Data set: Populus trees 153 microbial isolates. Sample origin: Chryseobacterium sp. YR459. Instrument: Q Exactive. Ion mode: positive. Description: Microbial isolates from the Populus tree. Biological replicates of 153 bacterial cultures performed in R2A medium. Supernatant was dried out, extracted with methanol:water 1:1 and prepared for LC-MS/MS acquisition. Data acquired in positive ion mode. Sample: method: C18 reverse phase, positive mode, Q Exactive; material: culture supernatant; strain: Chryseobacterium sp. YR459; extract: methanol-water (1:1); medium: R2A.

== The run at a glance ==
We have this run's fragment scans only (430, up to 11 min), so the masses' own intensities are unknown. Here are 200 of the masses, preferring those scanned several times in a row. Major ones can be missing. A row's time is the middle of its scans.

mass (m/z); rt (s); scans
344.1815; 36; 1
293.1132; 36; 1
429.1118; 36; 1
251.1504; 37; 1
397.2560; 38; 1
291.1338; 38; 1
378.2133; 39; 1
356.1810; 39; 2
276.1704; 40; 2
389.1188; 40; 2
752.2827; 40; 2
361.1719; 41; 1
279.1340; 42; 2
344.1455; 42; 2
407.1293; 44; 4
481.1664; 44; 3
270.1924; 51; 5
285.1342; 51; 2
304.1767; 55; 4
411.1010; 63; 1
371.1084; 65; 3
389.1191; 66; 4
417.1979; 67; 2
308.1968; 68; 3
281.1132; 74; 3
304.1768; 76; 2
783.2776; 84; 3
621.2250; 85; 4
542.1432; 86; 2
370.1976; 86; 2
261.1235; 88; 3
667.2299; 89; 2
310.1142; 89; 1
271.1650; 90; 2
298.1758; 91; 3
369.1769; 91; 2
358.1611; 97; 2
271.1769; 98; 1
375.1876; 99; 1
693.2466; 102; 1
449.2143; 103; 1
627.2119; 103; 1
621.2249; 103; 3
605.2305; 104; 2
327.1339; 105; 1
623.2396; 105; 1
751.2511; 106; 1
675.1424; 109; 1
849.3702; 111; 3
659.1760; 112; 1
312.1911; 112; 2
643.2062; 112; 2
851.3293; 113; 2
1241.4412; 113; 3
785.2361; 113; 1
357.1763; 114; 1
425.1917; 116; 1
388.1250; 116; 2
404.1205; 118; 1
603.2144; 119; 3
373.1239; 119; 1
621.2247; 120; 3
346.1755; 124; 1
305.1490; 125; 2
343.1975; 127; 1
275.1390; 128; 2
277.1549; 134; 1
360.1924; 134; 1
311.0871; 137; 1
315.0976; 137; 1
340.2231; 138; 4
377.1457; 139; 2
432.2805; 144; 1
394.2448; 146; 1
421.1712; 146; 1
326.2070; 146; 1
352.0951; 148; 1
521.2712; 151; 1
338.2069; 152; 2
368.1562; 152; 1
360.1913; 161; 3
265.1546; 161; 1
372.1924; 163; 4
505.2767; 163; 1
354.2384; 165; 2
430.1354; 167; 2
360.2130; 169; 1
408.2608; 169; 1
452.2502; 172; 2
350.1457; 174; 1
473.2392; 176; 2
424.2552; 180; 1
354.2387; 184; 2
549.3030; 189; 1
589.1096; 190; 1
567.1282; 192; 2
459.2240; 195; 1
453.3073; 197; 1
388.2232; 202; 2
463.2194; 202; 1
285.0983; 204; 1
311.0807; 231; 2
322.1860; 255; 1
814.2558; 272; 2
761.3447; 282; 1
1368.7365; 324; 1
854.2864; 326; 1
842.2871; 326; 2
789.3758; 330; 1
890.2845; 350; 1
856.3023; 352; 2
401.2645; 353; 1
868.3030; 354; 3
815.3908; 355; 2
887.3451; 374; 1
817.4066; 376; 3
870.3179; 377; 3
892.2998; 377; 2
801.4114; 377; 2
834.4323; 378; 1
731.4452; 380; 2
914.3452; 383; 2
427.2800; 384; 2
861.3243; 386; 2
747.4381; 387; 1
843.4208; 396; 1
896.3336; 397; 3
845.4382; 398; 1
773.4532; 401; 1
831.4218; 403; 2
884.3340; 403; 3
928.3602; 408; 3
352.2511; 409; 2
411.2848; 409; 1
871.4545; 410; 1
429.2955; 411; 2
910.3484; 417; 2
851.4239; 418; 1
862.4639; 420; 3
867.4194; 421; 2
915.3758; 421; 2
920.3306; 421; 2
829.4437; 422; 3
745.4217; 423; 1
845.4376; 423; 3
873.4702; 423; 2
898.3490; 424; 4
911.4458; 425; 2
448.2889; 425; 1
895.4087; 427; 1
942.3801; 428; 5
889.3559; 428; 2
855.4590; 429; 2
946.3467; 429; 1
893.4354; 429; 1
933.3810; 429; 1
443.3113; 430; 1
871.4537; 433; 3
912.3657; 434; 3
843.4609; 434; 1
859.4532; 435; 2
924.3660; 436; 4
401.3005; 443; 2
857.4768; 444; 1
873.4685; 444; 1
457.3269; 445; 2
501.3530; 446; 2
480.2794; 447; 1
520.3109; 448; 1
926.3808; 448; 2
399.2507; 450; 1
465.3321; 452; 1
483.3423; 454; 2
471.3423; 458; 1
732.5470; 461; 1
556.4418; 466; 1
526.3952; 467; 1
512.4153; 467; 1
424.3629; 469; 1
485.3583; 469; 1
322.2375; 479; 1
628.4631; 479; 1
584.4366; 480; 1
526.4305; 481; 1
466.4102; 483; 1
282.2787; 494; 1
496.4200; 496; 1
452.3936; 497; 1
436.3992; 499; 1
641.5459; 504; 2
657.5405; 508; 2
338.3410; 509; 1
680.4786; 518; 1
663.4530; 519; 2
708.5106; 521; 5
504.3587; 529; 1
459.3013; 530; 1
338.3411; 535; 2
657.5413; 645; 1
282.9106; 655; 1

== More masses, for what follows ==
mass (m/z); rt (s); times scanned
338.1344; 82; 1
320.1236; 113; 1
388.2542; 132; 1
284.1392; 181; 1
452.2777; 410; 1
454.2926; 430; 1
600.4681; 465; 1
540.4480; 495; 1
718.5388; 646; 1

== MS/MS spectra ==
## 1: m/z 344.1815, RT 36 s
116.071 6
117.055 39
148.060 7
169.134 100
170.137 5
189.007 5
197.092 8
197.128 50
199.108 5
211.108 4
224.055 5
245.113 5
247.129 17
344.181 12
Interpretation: Tentatively Pro-Val-Glu, CC(C)C(NC(=O)C1CCCN1)C(=O)NC(CCC(=O)O)C(=O)O or a related isomer (C15H25N3O6, [M+H]+). Confidence 0.51.
Peak assignments:
- 344.181 precursor
- 247.129 C10H19N2O5+
- 245.113 C10H17N2O5+
- 211.108 C10H15N2O3+
- 199.108 C9H15N2O3+
- 197.128 C10H17N2O2+
- 197.092 C9H13N2O3+
- 169.134 C9H17N2O+
- 148.060 C5H10NO4+
- 117.055 C5H9O3+
- 116.071 C5H10NO2+

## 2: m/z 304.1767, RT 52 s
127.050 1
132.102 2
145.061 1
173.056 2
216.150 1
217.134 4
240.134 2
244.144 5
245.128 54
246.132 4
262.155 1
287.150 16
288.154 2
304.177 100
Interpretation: Tentatively N=C(N)NCCCC1NC(=O)C(Cc2ccccc2)NC1=O or a related isomer (C15H21N5O2, [M+H]+). Confidence 0.65. Likely class: Carboxylic acids and derivatives.
Peak assignments:
- 304.177 precursor
- 287.150 C15H19N4O2+
- 245.128 C14H17N2O2+
- 244.144 C14H18N3O+
- 217.134 C13H17N2O+

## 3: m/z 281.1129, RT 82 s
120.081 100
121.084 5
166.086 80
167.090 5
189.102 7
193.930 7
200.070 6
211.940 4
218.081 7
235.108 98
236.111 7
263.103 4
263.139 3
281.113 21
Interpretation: [M+H]+ of C13H16N2O5. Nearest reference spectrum Asp-Phe, NC(CC(=O)O)C(O)=NC(Cc1ccccc1)C(=O)O; the fit is partial, so an isomer is as likely. Class: Organic acids and derivatives / Carboxylic acids and derivatives.
Peak assignments:
- 281.113 precursor
- 263.103 C13H15N2O4+
- 235.108 C12H15N2O3+
- 218.081 C12H12NO3+
- 200.070 C12H10NO2+
- 189.102 C11H13N2O+
- 166.086 C9H12NO2+
- 120.081 C8H10N+

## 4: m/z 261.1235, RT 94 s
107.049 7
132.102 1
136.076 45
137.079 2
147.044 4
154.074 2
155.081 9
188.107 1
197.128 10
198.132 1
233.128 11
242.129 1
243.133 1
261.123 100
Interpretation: Formula C14H16N2O3, ion [M+H]+. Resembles cyclo(tyrosyl-prolyl) (O=C1C(Cc2ccc(O)cc2)N=C(O)C2CCCN12) but not peak for peak; possibly an isomer. Class: Organic acids and derivatives / Carboxylic acids and derivatives.
Peak assignments:
- 261.123 precursor
- 233.128 C13H17N2O2+
- 188.107 C12H14NO+
- 155.081 C7H11N2O2+
- 147.044 C9H7O2+
- 136.076 C8H10NO+
- 107.049 C7H7O+

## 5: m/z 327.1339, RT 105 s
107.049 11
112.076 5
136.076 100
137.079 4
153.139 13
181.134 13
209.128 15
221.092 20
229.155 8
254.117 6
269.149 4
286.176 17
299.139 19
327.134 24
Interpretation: Tentatively O=C1NC(Cc2ccc(O)cc2)C(=O)NC1Cc1ccc(O)cc1 or a related isomer (C18H18N2O4, [M+H]+). Confidence 0.67.
Peak assignments:
- 327.134 precursor
- 299.139 C17H19N2O3+
- 254.117 C16H16NO2+
- 221.092 C11H13N2O3+
- 136.076 C8H10NO+
- 112.076 C6H10NO+
- 107.049 C7H7O+

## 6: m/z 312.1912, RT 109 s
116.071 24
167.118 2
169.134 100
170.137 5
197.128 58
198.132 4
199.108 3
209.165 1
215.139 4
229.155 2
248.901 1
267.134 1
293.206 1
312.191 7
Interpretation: Tentatively Pro-Val-Pro, CC(C)C(NC(=O)C1CCCN1)C(=O)N1CCCC1C(=O)O or a related isomer (C15H25N3O4, [M+H]+). Confidence 0.52. Likely class: Carboxylic acids and derivatives.
Structure candidates for C15H25N3O4 [M+H]+, most likely first:
- Pro-Val-Pro, CC(C)C(NC(=O)C1CCCN1)C(=O)N1CCCC1C(=O)O, p=0.30
- Val-pro-pro, CC(C)C(N)C(=O)N1CCCC1C(=O)N1CCCC1C(=O)O, p=0.11
- not listed, p=0.59
Peak assignments:
- 312.191 precursor
- 197.128 C10H17N2O2+
- 169.134 C9H17N2O+
- 116.071 C5H10NO2+

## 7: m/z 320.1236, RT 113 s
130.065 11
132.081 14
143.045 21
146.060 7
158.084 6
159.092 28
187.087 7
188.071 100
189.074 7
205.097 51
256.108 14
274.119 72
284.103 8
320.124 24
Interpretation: Tentatively NC(CC(=O)NC(Cc1c[nH]c2ccccc12)C(=O)O)C(=O)O or a related isomer (C15H17N3O5, [M+H]+). Confidence 0.52. Likely class: Carboxylic acids and derivatives.
Structure candidates for C15H17N3O5 [M+H]+, most likely first:
- NC(CC(=O)NC(Cc1c[nH]c2ccccc12)C(=O)O)C(=O)O, p=0.40
- aspartyltryptophan, NC(CC(=O)O)C(=O)NC(Cc1c[nH]c2ccccc12)C(=O)O, p=0.21
- not listed, p=0.39
Peak assignments:
- 320.124 precursor
- 284.103 C15H14N3O3+
- 274.119 C14H16N3O3+
- 256.108 C14H14N3O2+
- 205.097 C11H13N2O2+
- 188.071 C11H10NO2+
- 187.087 C11H11N2O+
- 159.092 C10H11N2+
- 146.060 C9H8NO+
- 143.045 C5H7N2O3+
- 132.081 C9H10N+
- 130.065 C9H8N+

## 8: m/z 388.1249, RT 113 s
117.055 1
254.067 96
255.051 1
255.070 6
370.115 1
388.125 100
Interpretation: Tentatively Cc1cc2nc3c(=O)[nH]c(=O)nc-3n(CC(O)C(O)C(O)CO)c2cc1C#N or a related isomer (C17H17N5O6, [M+H]+). Confidence 0.51. Likely class: Pteridines and derivatives.
Structure candidates for C17H17N5O6 [M+H]+, most likely first:
- Cc1cc2nc3c(=O)[nH]c(=O)nc-3n(CC(O)C(O)C(O)CO)c2cc1C#N, p=0.30
- [C-]#[N+]c1cc2c(cc1C)nc1c(=O)[nH]c(=O)nc-1n2CC(O)C(O)C(O)CO, p=0.16
- not listed, p=0.54

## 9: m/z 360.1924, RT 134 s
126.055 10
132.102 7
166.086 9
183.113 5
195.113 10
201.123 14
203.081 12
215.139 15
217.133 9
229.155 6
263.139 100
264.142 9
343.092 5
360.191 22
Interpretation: Tentatively Pro-Pro-Phe, O=C(O)C(Cc1ccccc1)NC(=O)C1CCCN1C(=O)C1CCCN1 or a related isomer (C19H25N3O4, [M+H]+). Confidence 0.52. Likely class: Polypeptides.
Peak assignments:
- 360.191 precursor
- 263.139 C14H19N2O3+
- 229.155 C11H21N2O3+
- 217.133 C13H17N2O+
- 215.139 C10H19N2O3+
- 203.081 C11H11N2O2+
- 201.123 C9H17N2O3+
- 195.113 C10H15N2O2+
- 183.113 C9H15N2O2+
- 166.086 C9H12NO2+
- 132.102 C6H14NO2+
- 126.055 C6H8NO2+

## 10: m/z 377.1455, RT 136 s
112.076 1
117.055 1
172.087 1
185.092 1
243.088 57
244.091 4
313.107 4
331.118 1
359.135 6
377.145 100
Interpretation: [M+H]+ of C17H20N4O6, probably Riboflavin, Cc1cc2nc3c(=O)[nH]c(=O)nc-3n(CC(O)C(O)C(O)CO)c2cc1C. Confidence 0.90. Likely class: Pteridines and derivatives.
Structure candidates for C17H20N4O6 [M+H]+, most likely first:
- Riboflavin, Cc1cc2nc3c(=O)[nH]c(=O)nc-3n(CC(O)C(O)C(O)CO)c2cc1C, p=0.90
- not listed, p=0.10
Peak assignments:
- 377.145 precursor
- 359.135 C17H19N4O5+
- 243.088 C12H11N4O2+ from *n1c2nc(=O)[nH]c(=O)c-2nc2cc(C)c(C)cc21

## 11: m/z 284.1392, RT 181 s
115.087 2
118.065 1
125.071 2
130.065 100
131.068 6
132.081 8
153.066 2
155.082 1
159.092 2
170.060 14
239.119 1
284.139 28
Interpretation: Level 2: cyclo(L-Trp-L-Pro) | C16H17N3O2 | [M+H]+ | O=C1NC(Cc2c[nH]c3ccccc23)C(=O)N2CCCC12. Belongs to Carboxylic acids and derivatives.
Peak assignments:
- 284.139 precursor
- 239.119 C15H15N2O+
- 170.060 C11H8NO+
- 159.092 C10H11N2+ tryptophan immonium
- 155.082 C7H11N2O2+ from *C1NC(=O)C2CCCN2C1=O
- 153.066 C7H9N2O2+ from *C1NC(=O)C2CCCN2C1=O
- 132.081 C9H10N+ from *Cc1c[nH]c2ccccc12
- 130.065 C9H8N+ indolylmethyl (quinolinium)
- 125.071 C6H9N2O+
- 118.065 C8H8N+ from *c1c[nH]c2ccccc12
- 115.087 C5H11N2O+

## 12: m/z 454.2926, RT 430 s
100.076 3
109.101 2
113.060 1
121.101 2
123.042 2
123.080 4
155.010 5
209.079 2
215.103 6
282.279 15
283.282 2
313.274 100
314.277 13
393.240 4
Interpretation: [M+H]+ of LPE 16:0, C21H44NO7P (rule-based lipid annotation). Branching and the place of the chain on the backbone are not determined.
Peak assignments:
- 313.274 C19H37O3+
- 282.279 C18H36NO+
- 155.010 C3H8O5P+
- 123.080 C8H11O+

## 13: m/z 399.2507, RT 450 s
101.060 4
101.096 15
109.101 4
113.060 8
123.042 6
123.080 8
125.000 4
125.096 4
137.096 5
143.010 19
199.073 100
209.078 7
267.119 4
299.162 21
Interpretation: [M+H]+ of C18H39O7P, probably Tri(butoxyethyl)phosphate, CCCCOCCOP(=O)(OCCOCCCC)OCCOCCCC. Confidence 0.90. Likely class: Organic phosphoric acids and derivatives.
Structure candidates for C18H39O7P [M+H]+, most likely first:
- Tri(butoxyethyl)phosphate, CCCCOCCOP(=O)(OCCOCCCC)OCCOCCCC, p=0.90
- not listed, p=0.10
Peak assignments:
- 299.162 C12H28O6P+ from *OP(=O)(OCCOCCCC)OCCOCCCC
- 199.073 C6H16O5P+
- 143.010 C2H8O5P+
- 137.096 C9H13O+
- 125.096 C8H13O+
- 125.000 C2H6O4P+
- 123.080 C8H11O+
- 113.060 C6H9O2+
- 109.101 C8H13+
- 101.096 C6H13O+ from *CCOCCCC

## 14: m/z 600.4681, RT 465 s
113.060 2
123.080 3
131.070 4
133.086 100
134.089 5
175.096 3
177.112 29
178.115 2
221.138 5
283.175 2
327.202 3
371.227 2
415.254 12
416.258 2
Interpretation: Likely Polidocanol, CCCCCCCCCCCCOCCOCCOCCOCCOCCOCCOCCOCCOCCO or a close isomer (C30H62O10, [M+NH4]+). Confidence 0.76. Likely class: Organooxygen compounds.
Peak assignments:
- 415.254 C18H39O10+
- 221.138 C10H21O5+
- 177.112 C8H17O4+
- 133.086 C6H13O3+
- 131.070 C6H11O3+

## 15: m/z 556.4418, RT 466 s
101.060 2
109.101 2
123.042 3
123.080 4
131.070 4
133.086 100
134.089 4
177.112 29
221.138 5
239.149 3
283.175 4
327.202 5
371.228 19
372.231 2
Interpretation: Tentatively Octaethylene glycol monododecyl ether, CCCCCCCCCCCCOCCOCCOCCOCCOCCOCCOCCOCCO or a related isomer (C28H58O9, [M+NH4]+). Confidence 0.68. Likely class: Organooxygen compounds.
Peak assignments:
- 371.228 C16H35O9+
- 327.202 C14H31O8+
- 283.175 C12H27O7+
- 221.138 C10H21O5+
- 177.112 C8H17O4+
- 133.086 C6H13O3+
- 123.080 C8H11O+

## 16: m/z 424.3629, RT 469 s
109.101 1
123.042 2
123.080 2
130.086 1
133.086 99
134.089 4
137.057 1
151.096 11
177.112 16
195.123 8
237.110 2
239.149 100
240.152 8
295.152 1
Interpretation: Likely Laureth-5, CCCCCCCCCCCCOCCOCCOCCOCCOCCO or a close isomer (C22H46O6, [M+NH4]+). Confidence 0.79. Likely class: Organooxygen compounds.
Structure candidates for C22H46O6 [M+NH4]+, most likely first:
- Laureth-5, CCCCCCCCCCCCOCCOCCOCCOCCOCCO, p=0.44
- CCCCCCCCCCC(C)OCCOCCOCCOCCOCCO, p=0.17
- CCCCCCCCCC(CC)OCCOCCOCCOCCOCCO, p=0.04
- CCCCCCCC(CCCC)OCCOCCOCCOCCOCCO, p=0.03
- not listed, p=0.32
Peak assignments:
- 239.149 C10H23O6+
- 195.123 C8H19O5+
- 151.096 C6H15O4+

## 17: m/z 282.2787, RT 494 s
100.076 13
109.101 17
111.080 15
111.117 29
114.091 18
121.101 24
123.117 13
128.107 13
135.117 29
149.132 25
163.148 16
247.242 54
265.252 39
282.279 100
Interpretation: A weak lead: FA 18:1 amide, C18H35NO, [M+H]+. Confidence 0.52.
Peak assignments:
- 282.279 precursor
- 265.252 C18H33O+
- 247.242 C18H31+
- 149.132 C11H17+
- 135.117 C10H15+
- 128.107 C7H14NO+
- 123.117 C9H15+
- 121.101 C9H13+
- 114.091 C6H12NO+
- 111.117 C8H15+
- 111.080 C7H11O+
- 109.101 C8H13+
- 100.076 C5H10NO+

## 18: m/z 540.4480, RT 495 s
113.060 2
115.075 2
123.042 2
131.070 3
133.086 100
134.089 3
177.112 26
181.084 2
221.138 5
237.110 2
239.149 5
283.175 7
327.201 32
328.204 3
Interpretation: Tentatively CCCCCCCCCCCCCCOCCOCCOCCOCCOCCOCCOCCO or a related isomer (C28H58O8, [M+NH4]+). Confidence 0.51. Likely class: Organooxygen compounds.
Peak assignments:
- 327.201 C14H31O8+
- 283.175 C12H27O7+
- 239.149 C10H23O6+

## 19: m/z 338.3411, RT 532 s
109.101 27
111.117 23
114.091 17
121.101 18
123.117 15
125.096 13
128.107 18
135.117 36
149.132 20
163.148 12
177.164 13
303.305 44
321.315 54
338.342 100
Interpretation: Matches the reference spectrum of FA 22:1 amide: C22H43NO, ion [M+H]+. Compound class: fatty acid amide.
Peak assignments:
- 338.342 precursor
- 321.315 C22H41O+
- 303.305 C22H39+
- 177.164 C13H21+
- 163.148 C12H19+
- 149.132 C11H17+
- 135.117 C10H15+
- 128.107 C7H14NO+
- 123.117 C9H15+
- 121.101 C9H13+
- 114.091 C6H12NO+
- 111.117 C8H15+
- 109.101 C8H13+

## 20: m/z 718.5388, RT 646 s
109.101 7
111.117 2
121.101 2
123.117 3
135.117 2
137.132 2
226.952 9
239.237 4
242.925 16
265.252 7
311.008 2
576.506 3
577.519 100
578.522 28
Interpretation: Fragments are those of a phosphatidylethanolamine. Mass fits PE 34:1, C39H76NO8P, as [M+H]+.
Peak assignments:
- 577.519 C37H69O4+
- 265.252 C18H33O+
- 239.237 C16H31O+
- 109.101 C8H13+

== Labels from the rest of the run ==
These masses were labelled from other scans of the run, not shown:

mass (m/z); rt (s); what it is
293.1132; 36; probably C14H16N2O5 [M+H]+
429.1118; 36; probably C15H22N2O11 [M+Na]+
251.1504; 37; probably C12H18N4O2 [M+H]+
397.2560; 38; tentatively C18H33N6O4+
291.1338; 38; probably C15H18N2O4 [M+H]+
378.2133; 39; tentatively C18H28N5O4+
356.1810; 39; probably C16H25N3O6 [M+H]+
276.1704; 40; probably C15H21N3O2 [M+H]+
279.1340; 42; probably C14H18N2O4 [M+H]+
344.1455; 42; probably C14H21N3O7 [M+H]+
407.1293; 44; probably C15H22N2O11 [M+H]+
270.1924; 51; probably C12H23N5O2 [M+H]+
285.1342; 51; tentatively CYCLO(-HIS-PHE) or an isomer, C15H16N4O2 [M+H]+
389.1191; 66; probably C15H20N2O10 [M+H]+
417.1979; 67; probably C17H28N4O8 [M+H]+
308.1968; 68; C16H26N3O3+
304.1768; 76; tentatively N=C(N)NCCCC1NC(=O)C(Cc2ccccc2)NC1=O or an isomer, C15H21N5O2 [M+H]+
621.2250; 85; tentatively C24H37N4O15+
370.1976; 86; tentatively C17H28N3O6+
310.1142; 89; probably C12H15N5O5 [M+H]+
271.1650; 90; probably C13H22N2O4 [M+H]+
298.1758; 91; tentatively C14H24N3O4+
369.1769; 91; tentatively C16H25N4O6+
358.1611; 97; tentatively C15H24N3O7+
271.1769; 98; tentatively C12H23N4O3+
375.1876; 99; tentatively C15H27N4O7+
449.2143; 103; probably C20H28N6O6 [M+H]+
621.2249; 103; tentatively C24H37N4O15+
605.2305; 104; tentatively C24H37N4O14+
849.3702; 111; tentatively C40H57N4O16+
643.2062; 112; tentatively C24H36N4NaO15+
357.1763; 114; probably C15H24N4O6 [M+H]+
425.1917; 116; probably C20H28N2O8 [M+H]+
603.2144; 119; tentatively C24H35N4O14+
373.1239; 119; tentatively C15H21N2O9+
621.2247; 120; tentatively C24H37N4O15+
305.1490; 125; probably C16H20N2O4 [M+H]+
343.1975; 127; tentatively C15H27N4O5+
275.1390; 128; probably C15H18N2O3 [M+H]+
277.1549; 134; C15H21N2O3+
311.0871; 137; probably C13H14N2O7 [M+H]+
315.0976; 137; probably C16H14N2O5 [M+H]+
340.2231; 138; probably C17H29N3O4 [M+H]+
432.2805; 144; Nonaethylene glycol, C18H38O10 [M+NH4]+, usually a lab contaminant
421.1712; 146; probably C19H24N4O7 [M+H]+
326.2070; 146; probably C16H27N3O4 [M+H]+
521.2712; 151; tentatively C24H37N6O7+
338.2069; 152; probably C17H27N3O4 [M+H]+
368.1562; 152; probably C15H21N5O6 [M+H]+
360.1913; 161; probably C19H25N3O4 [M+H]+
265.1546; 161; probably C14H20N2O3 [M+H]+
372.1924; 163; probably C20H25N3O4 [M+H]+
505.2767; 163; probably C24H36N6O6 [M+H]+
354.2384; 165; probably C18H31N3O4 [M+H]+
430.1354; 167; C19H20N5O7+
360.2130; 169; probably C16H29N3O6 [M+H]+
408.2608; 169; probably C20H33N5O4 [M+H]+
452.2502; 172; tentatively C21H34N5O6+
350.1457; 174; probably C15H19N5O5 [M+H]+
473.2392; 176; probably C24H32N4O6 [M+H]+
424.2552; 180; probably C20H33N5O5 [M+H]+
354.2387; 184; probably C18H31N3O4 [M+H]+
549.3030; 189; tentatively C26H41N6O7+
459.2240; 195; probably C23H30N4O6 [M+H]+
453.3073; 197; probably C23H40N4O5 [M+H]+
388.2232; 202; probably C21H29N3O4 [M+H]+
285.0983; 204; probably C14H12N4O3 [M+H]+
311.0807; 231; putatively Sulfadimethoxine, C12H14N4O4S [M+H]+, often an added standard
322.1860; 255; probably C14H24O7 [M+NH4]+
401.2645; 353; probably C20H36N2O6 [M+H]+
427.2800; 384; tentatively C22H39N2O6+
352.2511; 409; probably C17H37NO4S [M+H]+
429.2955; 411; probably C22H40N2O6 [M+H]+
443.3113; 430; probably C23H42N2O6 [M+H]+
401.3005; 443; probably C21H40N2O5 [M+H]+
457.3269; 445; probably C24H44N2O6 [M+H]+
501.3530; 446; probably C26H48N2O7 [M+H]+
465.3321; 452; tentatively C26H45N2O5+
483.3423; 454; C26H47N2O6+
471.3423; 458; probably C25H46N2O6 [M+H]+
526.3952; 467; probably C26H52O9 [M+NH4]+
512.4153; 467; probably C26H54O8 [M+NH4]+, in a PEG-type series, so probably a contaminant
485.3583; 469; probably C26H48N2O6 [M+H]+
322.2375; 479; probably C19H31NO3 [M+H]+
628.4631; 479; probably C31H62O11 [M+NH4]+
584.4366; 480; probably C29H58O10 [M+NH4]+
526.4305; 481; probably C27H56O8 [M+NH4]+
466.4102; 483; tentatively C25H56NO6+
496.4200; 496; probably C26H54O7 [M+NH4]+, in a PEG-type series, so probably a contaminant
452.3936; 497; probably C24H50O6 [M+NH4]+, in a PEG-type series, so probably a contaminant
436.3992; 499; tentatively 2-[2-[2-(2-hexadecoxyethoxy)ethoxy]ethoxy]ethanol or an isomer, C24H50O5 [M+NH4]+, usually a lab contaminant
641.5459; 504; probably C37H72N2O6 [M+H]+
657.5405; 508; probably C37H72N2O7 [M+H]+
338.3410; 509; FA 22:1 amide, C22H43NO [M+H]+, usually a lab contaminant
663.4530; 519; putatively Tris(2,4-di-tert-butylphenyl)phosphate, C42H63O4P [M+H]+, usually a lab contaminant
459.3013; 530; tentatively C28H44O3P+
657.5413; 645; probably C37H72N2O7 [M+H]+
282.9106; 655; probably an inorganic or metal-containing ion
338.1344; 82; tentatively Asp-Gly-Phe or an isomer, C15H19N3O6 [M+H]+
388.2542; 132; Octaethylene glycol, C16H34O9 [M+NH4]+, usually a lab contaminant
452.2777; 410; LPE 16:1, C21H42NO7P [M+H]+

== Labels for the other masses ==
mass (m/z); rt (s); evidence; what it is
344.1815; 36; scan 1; tentatively Pro-Val-Glu or an isomer, C15H25N3O6 [M+H]+
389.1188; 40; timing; probably [M+H-H2O]+ of the molecule that gives 407.1293 (C15H22N2O11)
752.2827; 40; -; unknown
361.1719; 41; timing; probably [M+NH4]+ of the molecule that gives 344.1455 (C14H21N3O7)
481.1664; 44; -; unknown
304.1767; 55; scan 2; tentatively N=C(N)NCCCC1NC(=O)C(Cc2ccccc2)NC1=O or an isomer, C15H21N5O2 [M+H]+
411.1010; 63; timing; probably [M+Na]+ of the molecule that gives 389.1191 (C15H20N2O10)
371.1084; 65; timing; probably [M+H-H2O]+ of the molecule that gives 389.1191 (C15H20N2O10)
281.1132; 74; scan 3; tentatively Asp-Phe or an isomer, C13H16N2O5 [M+H]+
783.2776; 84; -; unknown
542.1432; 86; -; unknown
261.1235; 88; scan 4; tentatively cyclo(tyrosyl-prolyl) or an isomer, C14H16N2O3 [M+H]+
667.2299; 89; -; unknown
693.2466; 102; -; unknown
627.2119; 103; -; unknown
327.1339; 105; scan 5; tentatively O=C1NC(Cc2ccc(O)cc2)C(=O)NC1Cc1ccc(O)cc1 or an isomer, C18H18N2O4 [M+H]+
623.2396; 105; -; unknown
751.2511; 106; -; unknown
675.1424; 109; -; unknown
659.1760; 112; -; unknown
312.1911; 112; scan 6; tentatively Pro-Val-Pro or an isomer, C15H25N3O4 [M+H]+
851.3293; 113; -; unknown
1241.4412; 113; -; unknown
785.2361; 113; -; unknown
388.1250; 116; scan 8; tentatively Cc1cc2nc3c(=O)[nH]c(=O)nc-3n(CC(O)C(O)C(O)CO)c2cc1C#N or an isomer, C17H17N5O6 [M+H]+
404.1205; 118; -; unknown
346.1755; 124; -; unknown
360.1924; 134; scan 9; tentatively Pro-Pro-Phe or an isomer, C19H25N3O4 [M+H]+
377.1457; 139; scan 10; likely Riboflavin, C17H20N4O6 [M+H]+
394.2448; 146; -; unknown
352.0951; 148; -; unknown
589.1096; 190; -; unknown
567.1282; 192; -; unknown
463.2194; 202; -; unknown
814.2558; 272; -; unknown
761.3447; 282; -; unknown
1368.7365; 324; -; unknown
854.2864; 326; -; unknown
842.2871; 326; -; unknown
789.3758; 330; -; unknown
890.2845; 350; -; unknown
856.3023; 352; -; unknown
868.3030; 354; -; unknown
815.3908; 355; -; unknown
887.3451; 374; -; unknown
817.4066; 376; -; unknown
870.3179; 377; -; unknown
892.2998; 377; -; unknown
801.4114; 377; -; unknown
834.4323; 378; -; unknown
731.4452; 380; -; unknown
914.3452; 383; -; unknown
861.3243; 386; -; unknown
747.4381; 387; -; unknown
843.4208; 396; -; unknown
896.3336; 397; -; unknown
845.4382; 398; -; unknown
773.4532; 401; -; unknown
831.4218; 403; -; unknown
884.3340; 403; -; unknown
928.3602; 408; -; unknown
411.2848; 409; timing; probably [M+H-H2O]+ of the molecule that gives 429.2955 (C22H40N2O6)
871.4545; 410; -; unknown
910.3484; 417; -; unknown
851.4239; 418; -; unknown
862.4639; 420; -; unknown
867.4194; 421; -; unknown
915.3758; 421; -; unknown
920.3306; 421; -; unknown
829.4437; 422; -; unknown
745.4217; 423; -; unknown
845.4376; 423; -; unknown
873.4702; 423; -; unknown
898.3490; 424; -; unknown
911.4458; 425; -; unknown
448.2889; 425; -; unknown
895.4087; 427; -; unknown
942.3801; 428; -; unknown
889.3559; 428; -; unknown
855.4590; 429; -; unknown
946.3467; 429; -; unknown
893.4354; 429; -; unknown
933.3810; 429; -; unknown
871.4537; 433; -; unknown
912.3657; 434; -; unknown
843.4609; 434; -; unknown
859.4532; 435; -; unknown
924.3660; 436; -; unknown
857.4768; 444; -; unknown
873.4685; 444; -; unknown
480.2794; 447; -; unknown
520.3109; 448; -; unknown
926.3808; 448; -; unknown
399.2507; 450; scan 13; likely Tri(butoxyethyl)phosphate, C18H39O7P [M+H]+, usually a lab contaminant
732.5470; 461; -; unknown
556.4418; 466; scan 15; tentatively Octaethylene glycol monododecyl ether or an isomer, C28H58O9 [M+NH4]+, usually a lab contaminant
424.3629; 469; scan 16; likely Laureth-5 or an isomer, C22H46O6 [M+NH4]+, usually a lab contaminant
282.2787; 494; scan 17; tentatively FA 18:1 amide, C18H35NO [M+H]+, usually a lab contaminant
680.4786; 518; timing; probably [M+NH4]+ of the molecule that gives 663.4530 (putatively Tris(2,4-di-tert-butylphenyl)phosphate), usually a lab contaminant
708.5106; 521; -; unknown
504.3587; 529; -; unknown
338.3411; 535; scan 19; putatively FA 22:1 amide, C22H43NO [M+H]+, usually a lab contaminant
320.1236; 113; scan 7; tentatively NC(CC(=O)NC(Cc1c[nH]c2ccccc12)C(=O)O)C(=O)O or an isomer, C15H17N3O5 [M+H]+
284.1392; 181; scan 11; putatively cyclo(L-Trp-L-Pro), C16H17N3O2 [M+H]+
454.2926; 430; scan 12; LPE 16:0, C21H44NO7P [M+H]+
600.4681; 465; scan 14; likely Polidocanol or an isomer, C30H62O10 [M+NH4]+, usually a lab contaminant
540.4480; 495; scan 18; tentatively CCCCCCCCCCCCCCOCCOCCOCCOCCOCCOCCOCCO or an isomer, C28H58O8 [M+NH4]+, usually a lab contaminant
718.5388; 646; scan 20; PE 34:1, C39H76NO8P [M+H]+

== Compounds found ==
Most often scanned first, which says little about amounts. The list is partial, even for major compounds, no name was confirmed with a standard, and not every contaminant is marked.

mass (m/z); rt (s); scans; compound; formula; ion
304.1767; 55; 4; tentatively N=C(N)NCCCC1NC(=O)C(Cc2ccccc2)NC1=O or an isomer; C15H21N5O2; [M+H]+
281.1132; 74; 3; tentatively Asp-Phe or an isomer; C13H16N2O5; [M+H]+
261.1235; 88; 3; tentatively cyclo(tyrosyl-prolyl) or an isomer; C14H16N2O3; [M+H]+
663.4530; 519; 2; putatively Tris(2,4-di-tert-butylphenyl)phosphate, usually a lab contaminant; C42H63O4P; [M+H]+
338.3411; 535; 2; putatively FA 22:1 amide, usually a lab contaminant; C22H43NO; [M+H]+
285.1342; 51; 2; tentatively CYCLO(-HIS-PHE) or an isomer; C15H16N4O2; [M+H]+
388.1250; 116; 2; tentatively Cc1cc2nc3c(=O)[nH]c(=O)nc-3n(CC(O)C(O)C(O)CO)c2cc1C#N or an isomer; C17H17N5O6; [M+H]+
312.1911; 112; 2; tentatively Pro-Val-Pro or an isomer; C15H25N3O4; [M+H]+
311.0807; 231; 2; putatively Sulfadimethoxine, often an added standard; C12H14N4O4S; [M+H]+
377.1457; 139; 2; likely Riboflavin; C17H20N4O6; [M+H]+
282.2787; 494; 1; tentatively FA 18:1 amide, usually a lab contaminant; C18H35NO; [M+H]+
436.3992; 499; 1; tentatively 2-[2-[2-(2-hexadecoxyethoxy)ethoxy]ethoxy]ethanol or an isomer, usually a lab contaminant; C24H50O5; [M+NH4]+
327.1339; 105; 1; tentatively O=C1NC(Cc2ccc(O)cc2)C(=O)NC1Cc1ccc(O)cc1 or an isomer; C18H18N2O4; [M+H]+
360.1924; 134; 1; tentatively Pro-Pro-Phe or an isomer; C19H25N3O4; [M+H]+
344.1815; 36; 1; tentatively Pro-Val-Glu or an isomer; C15H25N3O6; [M+H]+
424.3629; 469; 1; likely Laureth-5 or an isomer, usually a lab contaminant; C22H46O6; [M+NH4]+
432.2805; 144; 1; Nonaethylene glycol, usually a lab contaminant; C18H38O10; [M+NH4]+
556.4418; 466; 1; tentatively Octaethylene glycol monododecyl ether or an isomer, usually a lab contaminant; C28H58O9; [M+NH4]+
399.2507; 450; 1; likely Tri(butoxyethyl)phosphate, usually a lab contaminant; C18H39O7P; [M+H]+
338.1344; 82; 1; tentatively Asp-Gly-Phe or an isomer; C15H19N3O6; [M+H]+
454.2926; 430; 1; LPE 16:0; C21H44NO7P; [M+H]+
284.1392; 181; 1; putatively cyclo(L-Trp-L-Pro); C16H17N3O2; [M+H]+
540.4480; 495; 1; tentatively CCCCCCCCCCCCCCOCCOCCOCCOCCOCCOCCOCCO or an isomer, usually a lab contaminant; C28H58O8; [M+NH4]+
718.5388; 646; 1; PE 34:1; C39H76NO8P; [M+H]+
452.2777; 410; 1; LPE 16:1; C21H42NO7P; [M+H]+
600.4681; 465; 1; likely Polidocanol or an isomer, usually a lab contaminant; C30H62O10; [M+NH4]+
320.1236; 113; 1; tentatively NC(CC(=O)NC(Cc1c[nH]c2ccccc12)C(=O)O)C(=O)O or an isomer; C15H17N3O5; [M+H]+
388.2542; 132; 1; Octaethylene glycol, usually a lab contaminant; C16H34O9; [M+NH4]+